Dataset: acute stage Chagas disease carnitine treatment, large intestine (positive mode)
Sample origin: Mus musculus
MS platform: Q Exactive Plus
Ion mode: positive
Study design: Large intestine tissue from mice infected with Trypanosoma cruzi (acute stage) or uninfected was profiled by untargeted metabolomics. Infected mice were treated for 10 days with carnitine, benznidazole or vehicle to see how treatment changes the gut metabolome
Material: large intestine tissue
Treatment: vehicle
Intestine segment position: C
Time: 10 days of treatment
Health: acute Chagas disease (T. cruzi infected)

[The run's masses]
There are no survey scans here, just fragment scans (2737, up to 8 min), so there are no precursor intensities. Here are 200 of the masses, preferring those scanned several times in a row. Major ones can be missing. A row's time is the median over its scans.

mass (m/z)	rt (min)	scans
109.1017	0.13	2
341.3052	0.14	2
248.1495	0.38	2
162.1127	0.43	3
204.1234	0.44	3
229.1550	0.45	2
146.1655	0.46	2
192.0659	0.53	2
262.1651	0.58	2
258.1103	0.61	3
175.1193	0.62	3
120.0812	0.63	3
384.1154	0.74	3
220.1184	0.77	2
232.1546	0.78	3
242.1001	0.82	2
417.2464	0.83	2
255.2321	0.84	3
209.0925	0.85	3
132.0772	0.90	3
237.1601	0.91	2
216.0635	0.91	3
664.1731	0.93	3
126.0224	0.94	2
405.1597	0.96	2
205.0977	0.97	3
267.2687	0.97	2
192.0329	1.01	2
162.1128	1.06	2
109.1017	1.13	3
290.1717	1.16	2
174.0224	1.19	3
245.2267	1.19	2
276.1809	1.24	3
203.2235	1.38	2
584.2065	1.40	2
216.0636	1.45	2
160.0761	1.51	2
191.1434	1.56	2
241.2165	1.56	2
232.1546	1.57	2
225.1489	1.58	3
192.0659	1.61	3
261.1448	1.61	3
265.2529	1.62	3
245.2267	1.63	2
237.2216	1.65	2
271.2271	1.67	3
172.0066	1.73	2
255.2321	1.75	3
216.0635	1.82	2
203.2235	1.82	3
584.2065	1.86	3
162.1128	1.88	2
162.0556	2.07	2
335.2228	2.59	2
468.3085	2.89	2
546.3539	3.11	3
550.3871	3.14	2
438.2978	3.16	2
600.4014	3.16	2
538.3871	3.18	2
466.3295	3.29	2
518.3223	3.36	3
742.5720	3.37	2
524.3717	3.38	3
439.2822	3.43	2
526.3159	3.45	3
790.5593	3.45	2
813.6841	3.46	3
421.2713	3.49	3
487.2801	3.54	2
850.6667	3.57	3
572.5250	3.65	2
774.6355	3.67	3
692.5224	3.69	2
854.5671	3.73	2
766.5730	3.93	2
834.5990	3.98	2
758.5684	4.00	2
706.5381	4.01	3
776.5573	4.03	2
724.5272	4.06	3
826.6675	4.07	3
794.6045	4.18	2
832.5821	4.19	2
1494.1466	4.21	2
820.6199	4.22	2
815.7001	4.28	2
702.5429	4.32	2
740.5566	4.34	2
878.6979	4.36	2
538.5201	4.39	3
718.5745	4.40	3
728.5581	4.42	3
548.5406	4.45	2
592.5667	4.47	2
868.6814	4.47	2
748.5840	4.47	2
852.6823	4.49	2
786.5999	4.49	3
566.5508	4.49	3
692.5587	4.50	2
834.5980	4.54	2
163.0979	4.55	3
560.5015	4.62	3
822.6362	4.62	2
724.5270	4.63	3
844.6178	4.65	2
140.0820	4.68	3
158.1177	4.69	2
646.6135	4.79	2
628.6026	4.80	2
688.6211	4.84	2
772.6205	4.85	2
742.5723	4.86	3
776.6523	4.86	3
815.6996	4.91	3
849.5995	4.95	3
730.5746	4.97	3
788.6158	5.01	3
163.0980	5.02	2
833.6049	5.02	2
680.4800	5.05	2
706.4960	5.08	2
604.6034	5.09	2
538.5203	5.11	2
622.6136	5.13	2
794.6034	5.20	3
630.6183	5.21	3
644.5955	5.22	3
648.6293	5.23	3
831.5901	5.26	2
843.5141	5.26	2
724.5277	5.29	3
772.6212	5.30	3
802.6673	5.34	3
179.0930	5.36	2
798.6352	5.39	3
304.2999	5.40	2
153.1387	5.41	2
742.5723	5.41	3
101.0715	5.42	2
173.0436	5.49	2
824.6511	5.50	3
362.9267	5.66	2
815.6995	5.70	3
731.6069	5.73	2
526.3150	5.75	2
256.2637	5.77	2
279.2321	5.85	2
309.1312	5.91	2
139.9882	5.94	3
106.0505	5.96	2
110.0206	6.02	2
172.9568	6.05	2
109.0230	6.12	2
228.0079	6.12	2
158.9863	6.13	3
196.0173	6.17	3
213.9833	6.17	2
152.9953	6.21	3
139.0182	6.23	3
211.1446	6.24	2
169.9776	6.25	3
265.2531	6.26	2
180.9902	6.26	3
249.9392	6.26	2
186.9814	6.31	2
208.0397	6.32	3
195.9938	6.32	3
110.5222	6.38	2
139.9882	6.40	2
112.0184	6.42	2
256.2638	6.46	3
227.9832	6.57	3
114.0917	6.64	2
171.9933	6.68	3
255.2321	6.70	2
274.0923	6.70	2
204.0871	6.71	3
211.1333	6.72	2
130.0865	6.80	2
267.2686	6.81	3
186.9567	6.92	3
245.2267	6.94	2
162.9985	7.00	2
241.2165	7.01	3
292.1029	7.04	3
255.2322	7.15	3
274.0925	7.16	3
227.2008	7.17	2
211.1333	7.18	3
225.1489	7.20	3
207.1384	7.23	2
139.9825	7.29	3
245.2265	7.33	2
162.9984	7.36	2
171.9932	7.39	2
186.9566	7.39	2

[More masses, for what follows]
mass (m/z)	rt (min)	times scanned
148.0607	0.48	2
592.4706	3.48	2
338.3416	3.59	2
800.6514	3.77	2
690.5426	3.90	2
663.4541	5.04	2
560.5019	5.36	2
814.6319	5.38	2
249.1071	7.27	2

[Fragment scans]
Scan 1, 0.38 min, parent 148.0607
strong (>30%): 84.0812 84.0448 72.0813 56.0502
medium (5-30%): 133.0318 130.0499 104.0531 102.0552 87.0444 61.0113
C5H9NO4, seen as [M+H]+; assigned to glutamic acid, NC(CCC(=O)O)C(=O)O. Confidence 0.95.
Candidates for C5H9NO4 [M+H]+, with the chance of each: glutamic acid, NC(CCC(=O)O)C(=O)O (0.95); something else (0.05)
Fragment ions: m/z 56.0502 C3H6N+ loss of C2H4O4; m/z 84.0448 C4H6NO+ loss of CH2O2 + H2O; m/z 87.0444 C4H7O2+ loss of CH3NO2; m/z 102.0552 C4H8NO2+ loss of CH2O2; m/z 130.0499 C5H8NO3+ loss of H2O

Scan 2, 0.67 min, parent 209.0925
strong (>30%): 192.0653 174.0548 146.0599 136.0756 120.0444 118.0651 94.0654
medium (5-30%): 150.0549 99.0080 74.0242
Neutral formula C10H12N2O3 ([M+H]+); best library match Kynurenine, SMILES Nc1ccccc1C(=O)CC(N)C(=O)O.
Fragment ions: m/z 74.0242 C2H4NO2+; m/z 94.0654 C6H8N+ (*c1ccccc1N); m/z 99.0080 C4H3O3+; m/z 118.0651 C8H8N+ loss of C2H5NO3; m/z 120.0444 C7H6NO+ (*C(=O)c1ccccc1N); m/z 136.0756 C8H10NO+ (*CC(=O)c1ccccc1N); m/z 146.0599 C9H8NO+ loss of CH5NO2; m/z 150.0549 C8H8NO2+ loss of C2H5NO; m/z 174.0548 C10H8NO2+ loss of H2O + NH3; m/z 192.0653 C10H10NO3+ loss of NH3

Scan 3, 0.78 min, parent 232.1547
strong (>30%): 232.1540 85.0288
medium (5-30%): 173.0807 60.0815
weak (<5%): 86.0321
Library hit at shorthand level: CAR 4:0 | C11H21NO4 | [M+H]+. Branching and the place of the chain on the backbone are not determined.
Fragment ions: m/z 60.0815 C3H10N+; m/z 85.0288 C4H5O2+; m/z 173.0807 C8H13O4+ loss of C3H9N; m/z 232.1540 C11H22NO4+ precursor

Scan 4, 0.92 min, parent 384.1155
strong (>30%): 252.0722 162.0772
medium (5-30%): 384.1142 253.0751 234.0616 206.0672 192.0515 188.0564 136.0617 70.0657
C14H17N5O8, [M+H]+: S-N6-succinyladenosine or an isomer (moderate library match). OC(=O)CC(Nc1ncnc2c1ncn2C1OC(CO)C(O)C1O)C(=O)O

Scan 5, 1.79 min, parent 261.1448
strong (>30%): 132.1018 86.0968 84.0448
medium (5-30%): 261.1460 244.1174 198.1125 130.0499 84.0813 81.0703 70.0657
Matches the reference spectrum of gamma-Glutamylleucine. Formula C11H20N2O5, ion [M+H]+, structure CC(C)CC(NC(=O)CCC(N)C(=O)O)C(=O)O. Isomers are not excluded.
Fragment ions: m/z 84.0448 C4H6NO+; m/z 86.0968 C5H12N+; m/z 130.0499 C5H8NO3+; m/z 132.1018 C6H14NO2+; m/z 198.1125 C10H16NO3+ loss of CH5NO2; m/z 244.1174 C11H18NO5+ loss of NH3; m/z 261.1460 C11H21N2O5+ precursor

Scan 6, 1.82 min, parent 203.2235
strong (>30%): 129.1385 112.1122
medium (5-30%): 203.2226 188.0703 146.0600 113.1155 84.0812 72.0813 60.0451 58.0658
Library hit: Spermine; C10H26N4; [M+H]+; NCCCNCCCCNCCCN.
Fragment ions: m/z 58.0658 C3H8N+; m/z 72.0813 C4H10N+; m/z 84.0812 C5H10N+; m/z 129.1385 C7H17N2+ (*CCCCNCCCN); m/z 203.2226 C10H27N4+ precursor

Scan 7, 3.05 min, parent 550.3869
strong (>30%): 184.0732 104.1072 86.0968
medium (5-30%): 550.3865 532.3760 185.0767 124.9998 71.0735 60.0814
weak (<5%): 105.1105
[M+H]+ of LPC 20:1, C28H56NO7P (rule-based lipid annotation).
Fragment ions: m/z 60.0814 C3H10N+; m/z 86.0968 C5H12N+; m/z 104.1072 C5H14NO+; m/z 124.9998 C2H6O4P+; m/z 184.0732 C5H15NO4P+; m/z 532.3760 C28H55NO6P+ loss of H2O; m/z 550.3865 C28H57NO7P+ precursor

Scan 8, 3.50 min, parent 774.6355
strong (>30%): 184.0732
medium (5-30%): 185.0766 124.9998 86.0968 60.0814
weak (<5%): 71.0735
Level 3: PC O-36:1 | C44H88NO7P | [M+H]+.
Fragment ions: m/z 60.0814 C3H10N+; m/z 86.0968 C5H12N+; m/z 124.9998 C2H6O4P+; m/z 184.0732 C5H15NO4P+

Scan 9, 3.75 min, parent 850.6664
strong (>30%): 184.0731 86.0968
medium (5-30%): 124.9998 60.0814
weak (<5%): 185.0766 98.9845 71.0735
ether phosphatidylcholine; PC O-42:5; C50H92NO7P; [M+H]+.
Fragment ions: m/z 60.0814 C3H10N+; m/z 86.0968 C5H12N+; m/z 124.9998 C2H6O4P+; m/z 184.0731 C5H15NO4P+

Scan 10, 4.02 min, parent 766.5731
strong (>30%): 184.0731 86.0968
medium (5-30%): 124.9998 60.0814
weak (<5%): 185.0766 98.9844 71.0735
Lipid: PC O-36:5 (C44H80NO7P, [M+H]+). Sum composition; the individual chains are not resolved.
Fragment ions: m/z 60.0814 C3H10N+; m/z 86.0968 C5H12N+; m/z 124.9998 C2H6O4P+; m/z 184.0731 C5H15NO4P+

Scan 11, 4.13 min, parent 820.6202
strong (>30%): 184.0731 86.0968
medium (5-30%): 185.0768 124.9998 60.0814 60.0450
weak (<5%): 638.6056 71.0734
Level 3: PC O-40:6 | C48H86NO7P | [M+H]+.
Fragment ions: m/z 60.0450 C2H6NO+; m/z 60.0814 C3H10N+; m/z 86.0968 C5H12N+; m/z 124.9998 C2H6O4P+; m/z 184.0731 C5H15NO4P+

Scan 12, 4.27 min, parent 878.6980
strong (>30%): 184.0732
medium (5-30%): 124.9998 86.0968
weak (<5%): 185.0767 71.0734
Level 3: PC O-44:5 | C52H96NO7P | [M+H]+.
Fragment ions: m/z 86.0968 C5H12N+; m/z 124.9998 C2H6O4P+; m/z 184.0732 C5H15NO4P+

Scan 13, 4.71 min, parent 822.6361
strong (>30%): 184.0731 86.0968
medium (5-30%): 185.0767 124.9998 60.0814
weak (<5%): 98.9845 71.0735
Probably PC O-40:5, C48H88NO7P, as [M+H]+. Confidence 0.89.
Fragment ions: m/z 60.0814 C3H10N+; m/z 86.0968 C5H12N+; m/z 124.9998 C2H6O4P+; m/z 184.0731 C5H15NO4P+

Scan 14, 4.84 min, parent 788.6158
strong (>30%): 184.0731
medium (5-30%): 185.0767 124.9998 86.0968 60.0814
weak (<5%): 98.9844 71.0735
PC 36:1, C44H86NO8P, [M+H]+; phosphatidylcholine by its class-specific fragments.
Fragment ions: m/z 60.0814 C3H10N+; m/z 86.0968 C5H12N+; m/z 124.9998 C2H6O4P+; m/z 184.0731 C5H15NO4P+

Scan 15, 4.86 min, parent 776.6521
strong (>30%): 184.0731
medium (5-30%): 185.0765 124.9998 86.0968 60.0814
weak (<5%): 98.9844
Lipid: PC O-36:0 (C44H90NO7P, [M+H]+). Only the total of carbons and double bonds is known.
Fragment ions: m/z 60.0814 C3H10N+; m/z 86.0968 C5H12N+; m/z 124.9998 C2H6O4P+; m/z 184.0731 C5H15NO4P+

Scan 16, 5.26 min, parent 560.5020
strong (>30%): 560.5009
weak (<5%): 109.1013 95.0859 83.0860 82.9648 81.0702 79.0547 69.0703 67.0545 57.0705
Tentatively the lipid Cer 34:1;O2 (C34H67NO3, [M+Na]+). A better scan would help confirm this. Confidence 0.69.
Fragment ions: m/z 57.0705 C4H9+; m/z 67.0545 C5H7+; m/z 69.0703 C5H9+; m/z 79.0547 C6H7+; m/z 81.0702 C6H9+; m/z 83.0860 C6H11+; m/z 95.0859 C7H11+; m/z 109.1013 C8H13+; m/z 560.5009 C34H67NNaO3+ precursor

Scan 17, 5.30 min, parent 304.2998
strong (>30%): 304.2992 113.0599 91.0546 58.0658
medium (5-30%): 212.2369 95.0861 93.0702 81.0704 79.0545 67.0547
[M]+ of C21H38N; probably Benzododecinium, CCCCCCCCCCCC[N+](C)(C)Cc1ccccc1 or a near isomer. A better scan would help confirm this. Confidence 0.77.
Fragment ions: m/z 58.0658 C3H8N+; m/z 67.0547 C5H7+; m/z 79.0545 C6H7+; m/z 81.0704 C6H9+; m/z 91.0546 C7H7+; m/z 93.0702 C7H9+; m/z 95.0861 C7H11+; m/z 212.2369 C14H30N+ loss of C7H8; m/z 304.2992 C21H38N+ precursor

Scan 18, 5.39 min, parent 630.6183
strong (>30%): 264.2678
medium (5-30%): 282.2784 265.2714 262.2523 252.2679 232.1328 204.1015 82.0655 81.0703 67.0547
[M+H-H2O]+ of Cer 18:1;O2/24:1, C42H81NO3 (rule-based lipid annotation).
Fragment ions: m/z 67.0547 C5H7+; m/z 81.0703 C6H9+; m/z 82.0655 C5H8N+; m/z 252.2679 C17H34N+; m/z 262.2523 C18H32N+; m/z 264.2678 C18H34N+; m/z 282.2784 C18H36NO+

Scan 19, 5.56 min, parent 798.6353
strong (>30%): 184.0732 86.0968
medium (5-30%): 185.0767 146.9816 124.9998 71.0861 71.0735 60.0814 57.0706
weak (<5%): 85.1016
Probably PC O-38:3, C46H88NO7P, as [M+H]+. A better scan would help confirm this. Confidence 0.83.
Fragment ions: m/z 57.0706 C4H9+; m/z 60.0814 C3H10N+; m/z 71.0861 C5H11+; m/z 86.0968 C5H12N+; m/z 124.9998 C2H6O4P+; m/z 184.0732 C5H15NO4P+

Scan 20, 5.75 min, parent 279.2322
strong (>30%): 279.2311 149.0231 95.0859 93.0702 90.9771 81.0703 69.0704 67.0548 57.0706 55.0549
Tentatively the lipid FA 18:2;O (C18H32O3, [M+H-H2O]+). Confidence 0.54.
Fragment ions: m/z 55.0549 C4H7+; m/z 57.0706 C4H9+; m/z 67.0548 C5H7+; m/z 69.0704 C5H9+; m/z 81.0703 C6H9+; m/z 93.0702 C7H9+; m/z 95.0859 C7H11+; m/z 279.2311 C18H31O2+ precursor

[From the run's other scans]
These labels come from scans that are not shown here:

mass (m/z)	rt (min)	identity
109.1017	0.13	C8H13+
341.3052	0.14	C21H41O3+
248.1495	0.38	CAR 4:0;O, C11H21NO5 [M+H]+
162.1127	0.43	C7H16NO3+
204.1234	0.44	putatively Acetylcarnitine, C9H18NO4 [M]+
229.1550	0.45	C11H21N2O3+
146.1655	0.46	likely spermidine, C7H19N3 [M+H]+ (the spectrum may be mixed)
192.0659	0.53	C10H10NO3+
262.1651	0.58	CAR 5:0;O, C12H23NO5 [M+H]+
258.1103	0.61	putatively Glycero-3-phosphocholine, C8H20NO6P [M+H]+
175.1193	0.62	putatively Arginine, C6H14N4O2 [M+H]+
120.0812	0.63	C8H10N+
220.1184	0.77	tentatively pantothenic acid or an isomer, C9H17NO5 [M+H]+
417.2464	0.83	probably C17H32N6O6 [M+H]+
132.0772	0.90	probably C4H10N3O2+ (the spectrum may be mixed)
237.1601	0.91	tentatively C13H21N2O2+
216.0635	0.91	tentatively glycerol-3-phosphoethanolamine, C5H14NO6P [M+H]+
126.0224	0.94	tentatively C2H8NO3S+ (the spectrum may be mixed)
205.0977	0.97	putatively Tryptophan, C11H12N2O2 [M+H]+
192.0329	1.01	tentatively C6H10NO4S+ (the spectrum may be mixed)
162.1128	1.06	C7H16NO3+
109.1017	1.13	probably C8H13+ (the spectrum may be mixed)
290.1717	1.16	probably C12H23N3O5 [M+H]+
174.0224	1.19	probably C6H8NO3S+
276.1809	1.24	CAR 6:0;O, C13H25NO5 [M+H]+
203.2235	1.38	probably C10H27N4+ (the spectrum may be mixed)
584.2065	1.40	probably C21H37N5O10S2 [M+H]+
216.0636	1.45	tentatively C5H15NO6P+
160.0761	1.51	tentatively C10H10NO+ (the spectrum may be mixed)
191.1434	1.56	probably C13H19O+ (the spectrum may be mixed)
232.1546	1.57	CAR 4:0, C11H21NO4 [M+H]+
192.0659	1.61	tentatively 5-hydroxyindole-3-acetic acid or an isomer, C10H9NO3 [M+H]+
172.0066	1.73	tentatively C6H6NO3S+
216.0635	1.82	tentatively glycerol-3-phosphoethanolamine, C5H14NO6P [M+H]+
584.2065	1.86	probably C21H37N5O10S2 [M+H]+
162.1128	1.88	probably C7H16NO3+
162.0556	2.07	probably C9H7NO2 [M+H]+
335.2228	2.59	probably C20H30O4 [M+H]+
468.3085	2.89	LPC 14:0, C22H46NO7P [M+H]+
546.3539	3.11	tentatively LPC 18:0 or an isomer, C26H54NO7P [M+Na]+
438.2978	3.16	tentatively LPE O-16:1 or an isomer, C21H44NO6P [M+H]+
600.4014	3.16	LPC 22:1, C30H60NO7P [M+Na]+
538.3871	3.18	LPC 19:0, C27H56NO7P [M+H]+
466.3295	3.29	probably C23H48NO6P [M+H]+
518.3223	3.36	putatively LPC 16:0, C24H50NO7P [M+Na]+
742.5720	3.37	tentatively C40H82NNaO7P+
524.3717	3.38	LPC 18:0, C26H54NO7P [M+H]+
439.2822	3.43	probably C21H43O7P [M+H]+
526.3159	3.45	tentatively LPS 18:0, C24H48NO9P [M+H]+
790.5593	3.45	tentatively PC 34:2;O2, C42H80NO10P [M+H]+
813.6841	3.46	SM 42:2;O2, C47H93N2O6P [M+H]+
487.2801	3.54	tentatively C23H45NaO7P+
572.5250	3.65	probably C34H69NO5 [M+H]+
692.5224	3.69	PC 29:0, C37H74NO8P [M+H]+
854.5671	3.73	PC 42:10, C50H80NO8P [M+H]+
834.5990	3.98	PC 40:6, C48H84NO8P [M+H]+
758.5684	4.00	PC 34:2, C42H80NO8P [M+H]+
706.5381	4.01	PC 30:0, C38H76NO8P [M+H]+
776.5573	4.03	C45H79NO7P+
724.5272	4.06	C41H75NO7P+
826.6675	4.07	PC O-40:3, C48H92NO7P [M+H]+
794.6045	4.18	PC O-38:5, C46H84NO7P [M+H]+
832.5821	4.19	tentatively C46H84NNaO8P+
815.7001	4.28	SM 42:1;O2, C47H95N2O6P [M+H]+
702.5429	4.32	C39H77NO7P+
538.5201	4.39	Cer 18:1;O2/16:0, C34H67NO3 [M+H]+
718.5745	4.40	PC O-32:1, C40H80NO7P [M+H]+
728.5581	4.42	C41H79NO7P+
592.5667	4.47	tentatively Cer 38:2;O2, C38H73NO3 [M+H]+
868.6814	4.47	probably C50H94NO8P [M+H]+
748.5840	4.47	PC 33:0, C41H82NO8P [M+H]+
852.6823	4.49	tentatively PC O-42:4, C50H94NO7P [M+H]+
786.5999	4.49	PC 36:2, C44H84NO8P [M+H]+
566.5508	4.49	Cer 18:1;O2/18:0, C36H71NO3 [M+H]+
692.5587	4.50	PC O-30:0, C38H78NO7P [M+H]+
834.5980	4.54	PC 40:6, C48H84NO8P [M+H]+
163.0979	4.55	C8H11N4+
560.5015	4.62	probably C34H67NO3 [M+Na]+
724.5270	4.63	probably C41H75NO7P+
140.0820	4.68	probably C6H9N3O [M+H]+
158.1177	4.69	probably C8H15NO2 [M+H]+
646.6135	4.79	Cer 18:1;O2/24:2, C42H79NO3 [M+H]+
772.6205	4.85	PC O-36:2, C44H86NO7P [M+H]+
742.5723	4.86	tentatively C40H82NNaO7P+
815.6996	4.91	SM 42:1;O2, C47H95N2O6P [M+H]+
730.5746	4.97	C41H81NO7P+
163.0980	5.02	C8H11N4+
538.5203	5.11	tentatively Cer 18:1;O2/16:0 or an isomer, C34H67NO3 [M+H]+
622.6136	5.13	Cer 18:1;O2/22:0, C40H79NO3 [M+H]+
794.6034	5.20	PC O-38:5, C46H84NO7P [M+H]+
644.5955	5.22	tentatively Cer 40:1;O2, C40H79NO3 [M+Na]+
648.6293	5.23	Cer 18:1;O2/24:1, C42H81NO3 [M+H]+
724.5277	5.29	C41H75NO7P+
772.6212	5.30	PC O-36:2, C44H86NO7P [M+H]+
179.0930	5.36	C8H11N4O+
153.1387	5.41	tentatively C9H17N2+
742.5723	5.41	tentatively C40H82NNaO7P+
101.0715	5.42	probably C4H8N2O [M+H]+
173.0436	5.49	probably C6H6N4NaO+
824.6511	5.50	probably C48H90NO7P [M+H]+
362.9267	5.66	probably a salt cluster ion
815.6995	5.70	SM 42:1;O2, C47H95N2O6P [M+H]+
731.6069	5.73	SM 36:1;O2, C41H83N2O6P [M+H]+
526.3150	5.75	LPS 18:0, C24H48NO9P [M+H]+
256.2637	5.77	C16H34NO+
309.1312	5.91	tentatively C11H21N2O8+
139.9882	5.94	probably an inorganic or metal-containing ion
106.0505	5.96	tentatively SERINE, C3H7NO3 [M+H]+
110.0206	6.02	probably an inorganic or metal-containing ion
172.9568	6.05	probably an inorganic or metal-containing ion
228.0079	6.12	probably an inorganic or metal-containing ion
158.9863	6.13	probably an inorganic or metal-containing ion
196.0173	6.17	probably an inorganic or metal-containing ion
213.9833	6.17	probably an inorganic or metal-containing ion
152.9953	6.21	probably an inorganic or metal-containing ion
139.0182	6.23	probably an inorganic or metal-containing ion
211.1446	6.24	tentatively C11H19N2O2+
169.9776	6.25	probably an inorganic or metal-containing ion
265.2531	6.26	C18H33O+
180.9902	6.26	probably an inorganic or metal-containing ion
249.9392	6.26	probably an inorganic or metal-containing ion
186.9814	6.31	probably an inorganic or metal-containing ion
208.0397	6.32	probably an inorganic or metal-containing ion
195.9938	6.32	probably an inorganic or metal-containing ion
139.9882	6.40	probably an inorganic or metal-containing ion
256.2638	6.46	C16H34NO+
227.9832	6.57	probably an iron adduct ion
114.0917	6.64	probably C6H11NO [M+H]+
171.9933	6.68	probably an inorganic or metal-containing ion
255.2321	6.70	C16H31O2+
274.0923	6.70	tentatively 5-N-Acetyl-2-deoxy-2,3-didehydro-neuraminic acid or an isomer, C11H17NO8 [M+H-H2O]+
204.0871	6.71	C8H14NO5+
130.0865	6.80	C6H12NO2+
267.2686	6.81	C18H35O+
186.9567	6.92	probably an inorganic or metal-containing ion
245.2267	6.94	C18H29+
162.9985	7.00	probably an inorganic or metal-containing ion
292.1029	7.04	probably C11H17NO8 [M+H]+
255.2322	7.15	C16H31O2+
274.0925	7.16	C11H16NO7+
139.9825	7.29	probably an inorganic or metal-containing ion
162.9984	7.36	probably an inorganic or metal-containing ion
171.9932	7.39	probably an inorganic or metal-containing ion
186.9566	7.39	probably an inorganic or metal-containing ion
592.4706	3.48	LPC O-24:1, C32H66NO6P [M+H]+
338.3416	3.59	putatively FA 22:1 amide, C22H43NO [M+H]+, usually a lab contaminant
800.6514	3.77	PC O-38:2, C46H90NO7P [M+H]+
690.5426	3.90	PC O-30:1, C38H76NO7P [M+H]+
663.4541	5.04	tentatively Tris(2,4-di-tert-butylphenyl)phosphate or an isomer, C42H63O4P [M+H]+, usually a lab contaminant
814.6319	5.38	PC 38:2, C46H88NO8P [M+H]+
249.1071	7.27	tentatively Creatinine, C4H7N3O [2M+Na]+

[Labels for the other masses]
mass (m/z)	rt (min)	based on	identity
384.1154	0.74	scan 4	tentatively S-N6-succinyladenosine or an isomer, C14H17N5O8 [M+H]+
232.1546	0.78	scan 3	putatively CAR 4:0, C11H21NO4 [M+H]+
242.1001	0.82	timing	probably [M+Na]+ of the molecule that gives 220.1184 (tentatively pantothenic acid or an isomer)
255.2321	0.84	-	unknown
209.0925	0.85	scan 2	putatively Kynurenine, C10H12N2O3 [M+H]+
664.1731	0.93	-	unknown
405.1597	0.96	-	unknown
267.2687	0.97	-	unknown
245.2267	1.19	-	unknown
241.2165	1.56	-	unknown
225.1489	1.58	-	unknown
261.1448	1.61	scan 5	putatively gamma-Glutamylleucine or an isomer, C11H20N2O5 [M+H]+
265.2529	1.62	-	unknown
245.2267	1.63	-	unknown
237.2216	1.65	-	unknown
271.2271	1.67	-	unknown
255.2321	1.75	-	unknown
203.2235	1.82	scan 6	putatively Spermine, C10H26N4 [M+H]+
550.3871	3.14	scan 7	LPC 20:1, C28H56NO7P [M+H]+
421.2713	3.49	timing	probably [M+H-H2O]+ of the molecule that gives 439.2822 (C21H43O7P)
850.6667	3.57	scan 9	PC O-42:5, C50H92NO7P [M+H]+
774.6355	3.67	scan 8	PC O-36:1, C44H88NO7P [M+H]+
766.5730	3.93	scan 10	PC O-36:5, C44H80NO7P [M+H]+
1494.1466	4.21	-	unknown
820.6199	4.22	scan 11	PC O-40:6, C48H86NO7P [M+H]+
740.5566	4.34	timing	probably [M+Na]+ of the molecule that gives 718.5745 (PC O-32:1)
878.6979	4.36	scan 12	PC O-44:5, C52H96NO7P [M+H]+
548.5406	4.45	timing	probably [M+H-H2O]+ of the molecule that gives 566.5508 (Cer 18:1;O2/18:0)
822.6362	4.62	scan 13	likely PC O-40:5, C48H88NO7P [M+H]+
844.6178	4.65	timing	probably [M+Na]+ of the molecule that gives 822.6362 (likely PC O-40:5)
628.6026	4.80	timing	probably [M+H-H2O]+ of the molecule that gives 646.6135 (Cer 18:1;O2/24:2)
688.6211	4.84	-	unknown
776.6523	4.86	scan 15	PC O-36:0, C44H90NO7P [M+H]+
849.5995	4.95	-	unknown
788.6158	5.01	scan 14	PC 36:1, C44H86NO8P [M+H]+
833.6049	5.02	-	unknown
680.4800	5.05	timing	probably [M+NH4]+ of the molecule that gives 663.4541 (tentatively Tris(2,4-di-tert-butylphenyl)phosphate or an isomer), usually a lab contaminant
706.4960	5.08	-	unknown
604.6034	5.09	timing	probably [M+H-H2O]+ of the molecule that gives 622.6136 (Cer 18:1;O2/22:0)
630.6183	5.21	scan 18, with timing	probably [M+H-H2O]+ of the molecule that gives 648.6293 (Cer 18:1;O2/24:1)
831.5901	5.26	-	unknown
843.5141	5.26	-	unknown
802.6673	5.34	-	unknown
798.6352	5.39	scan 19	likely PC O-38:3, C46H88NO7P [M+H]+
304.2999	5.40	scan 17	likely Benzododecinium or an isomer, C21H38N [M]+, usually a lab contaminant
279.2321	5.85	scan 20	tentatively FA 18:2;O, C18H32O3 [M+H-H2O]+
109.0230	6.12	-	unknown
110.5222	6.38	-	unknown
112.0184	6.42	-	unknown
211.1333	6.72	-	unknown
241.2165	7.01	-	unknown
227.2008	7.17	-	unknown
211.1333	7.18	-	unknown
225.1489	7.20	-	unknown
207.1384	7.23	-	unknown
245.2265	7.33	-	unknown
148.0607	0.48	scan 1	glutamic acid, C5H9NO4 [M+H]+
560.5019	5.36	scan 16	tentatively Cer 34:1;O2, C34H67NO3 [M+Na]+

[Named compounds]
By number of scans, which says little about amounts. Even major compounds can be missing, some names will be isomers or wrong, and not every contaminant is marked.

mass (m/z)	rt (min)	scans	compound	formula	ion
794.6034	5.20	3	PC O-38:5	C46H84NO7P	[M+H]+
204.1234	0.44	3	putatively Acetylcarnitine	C9H18NO4	[M]+
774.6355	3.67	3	PC O-36:1	C44H88NO7P	[M+H]+
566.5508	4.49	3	Cer 18:1;O2/18:0	C36H71NO3	[M+H]+
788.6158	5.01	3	PC 36:1	C44H86NO8P	[M+H]+
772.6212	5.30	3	PC O-36:2	C44H86NO7P	[M+H]+
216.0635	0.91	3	tentatively glycerol-3-phosphoethanolamine	C5H14NO6P	[M+H]+
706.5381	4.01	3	PC 30:0	C38H76NO8P	[M+H]+
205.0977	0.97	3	putatively Tryptophan	C11H12N2O2	[M+H]+
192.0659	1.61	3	tentatively 5-hydroxyindole-3-acetic acid or an isomer	C10H9NO3	[M+H]+
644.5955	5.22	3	tentatively Cer 40:1;O2	C40H79NO3	[M+Na]+
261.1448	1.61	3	putatively gamma-Glutamylleucine or an isomer	C11H20N2O5	[M+H]+
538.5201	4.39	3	Cer 18:1;O2/16:0	C34H67NO3	[M+H]+
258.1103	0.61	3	putatively Glycero-3-phosphocholine	C8H20NO6P	[M+H]+
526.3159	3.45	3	tentatively LPS 18:0	C24H48NO9P	[M+H]+
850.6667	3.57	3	PC O-42:5	C50H92NO7P	[M+H]+
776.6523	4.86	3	PC O-36:0	C44H90NO7P	[M+H]+
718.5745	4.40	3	PC O-32:1	C40H80NO7P	[M+H]+
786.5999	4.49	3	PC 36:2	C44H84NO8P	[M+H]+
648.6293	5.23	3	Cer 18:1;O2/24:1	C42H81NO3	[M+H]+
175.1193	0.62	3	putatively Arginine	C6H14N4O2	[M+H]+
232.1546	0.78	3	putatively CAR 4:0	C11H21NO4	[M+H]+
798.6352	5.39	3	likely PC O-38:3	C46H88NO7P	[M+H]+
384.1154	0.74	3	tentatively S-N6-succinyladenosine or an isomer	C14H17N5O8	[M+H]+
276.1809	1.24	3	CAR 6:0;O	C13H25NO5	[M+H]+
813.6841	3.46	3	SM 42:2;O2	C47H93N2O6P	[M+H]+
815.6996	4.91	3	SM 42:1;O2	C47H95N2O6P	[M+H]+
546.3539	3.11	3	tentatively LPC 18:0 or an isomer	C26H54NO7P	[M+Na]+
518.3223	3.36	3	putatively LPC 16:0	C24H50NO7P	[M+Na]+
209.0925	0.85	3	putatively Kynurenine	C10H12N2O3	[M+H]+
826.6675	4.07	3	PC O-40:3	C48H92NO7P	[M+H]+
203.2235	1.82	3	putatively Spermine	C10H26N4	[M+H]+
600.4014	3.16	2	LPC 22:1	C30H60NO7P	[M+Na]+
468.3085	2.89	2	LPC 14:0	C22H46NO7P	[M+H]+
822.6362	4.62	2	likely PC O-40:5	C48H88NO7P	[M+H]+
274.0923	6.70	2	tentatively 5-N-Acetyl-2-deoxy-2,3-didehydro-neuraminic acid or an isomer	C11H17NO8	[M+H-H2O]+
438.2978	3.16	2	tentatively LPE O-16:1 or an isomer	C21H44NO6P	[M+H]+
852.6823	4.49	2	tentatively PC O-42:4	C50H94NO7P	[M+H]+
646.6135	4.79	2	Cer 18:1;O2/24:2	C42H79NO3	[M+H]+
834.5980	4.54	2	PC 40:6	C48H84NO8P	[M+H]+
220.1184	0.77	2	tentatively pantothenic acid or an isomer	C9H17NO5	[M+H]+
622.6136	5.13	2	Cer 18:1;O2/22:0	C40H79NO3	[M+H]+
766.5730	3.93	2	PC O-36:5	C44H80NO7P	[M+H]+
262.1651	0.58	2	CAR 5:0;O	C12H23NO5	[M+H]+
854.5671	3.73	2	PC 42:10	C50H80NO8P	[M+H]+
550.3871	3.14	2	LPC 20:1	C28H56NO7P	[M+H]+
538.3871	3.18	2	LPC 19:0	C27H56NO7P	[M+H]+
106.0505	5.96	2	tentatively SERINE	C3H7NO3	[M+H]+
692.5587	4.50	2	PC O-30:0	C38H78NO7P	[M+H]+
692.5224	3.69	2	PC 29:0	C37H74NO8P	[M+H]+
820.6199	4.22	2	PC O-40:6	C48H86NO7P	[M+H]+
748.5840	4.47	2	PC 33:0	C41H82NO8P	[M+H]+
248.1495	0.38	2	CAR 4:0;O	C11H21NO5	[M+H]+
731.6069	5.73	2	SM 36:1;O2	C41H83N2O6P	[M+H]+
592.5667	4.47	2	tentatively Cer 38:2;O2	C38H73NO3	[M+H]+
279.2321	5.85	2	tentatively FA 18:2;O	C18H32O3	[M+H-H2O]+
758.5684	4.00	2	PC 34:2	C42H80NO8P	[M+H]+
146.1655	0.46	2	likely spermidine (the spectrum may be mixed)	C7H19N3	[M+H]+
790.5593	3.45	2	tentatively PC 34:2;O2	C42H80NO10P	[M+H]+
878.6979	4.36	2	PC O-44:5	C52H96NO7P	[M+H]+
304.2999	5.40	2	likely Benzododecinium or an isomer, usually a lab contaminant	C21H38N	[M]+
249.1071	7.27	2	tentatively Creatinine	C4H7N3O	[2M+Na]+
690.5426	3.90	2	PC O-30:1	C38H76NO7P	[M+H]+
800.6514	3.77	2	PC O-38:2	C46H90NO7P	[M+H]+
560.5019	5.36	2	tentatively Cer 34:1;O2	C34H67NO3	[M+Na]+
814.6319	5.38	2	PC 38:2	C46H88NO8P	[M+H]+
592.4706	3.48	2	LPC O-24:1	C32H66NO6P	[M+H]+
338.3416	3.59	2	putatively FA 22:1 amide, usually a lab contaminant	C22H43NO	[M+H]+
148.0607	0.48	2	glutamic acid	C5H9NO4	[M+H]+
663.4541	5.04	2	tentatively Tris(2,4-di-tert-butylphenyl)phosphate or an isomer, usually a lab contaminant	C42H63O4P	[M+H]+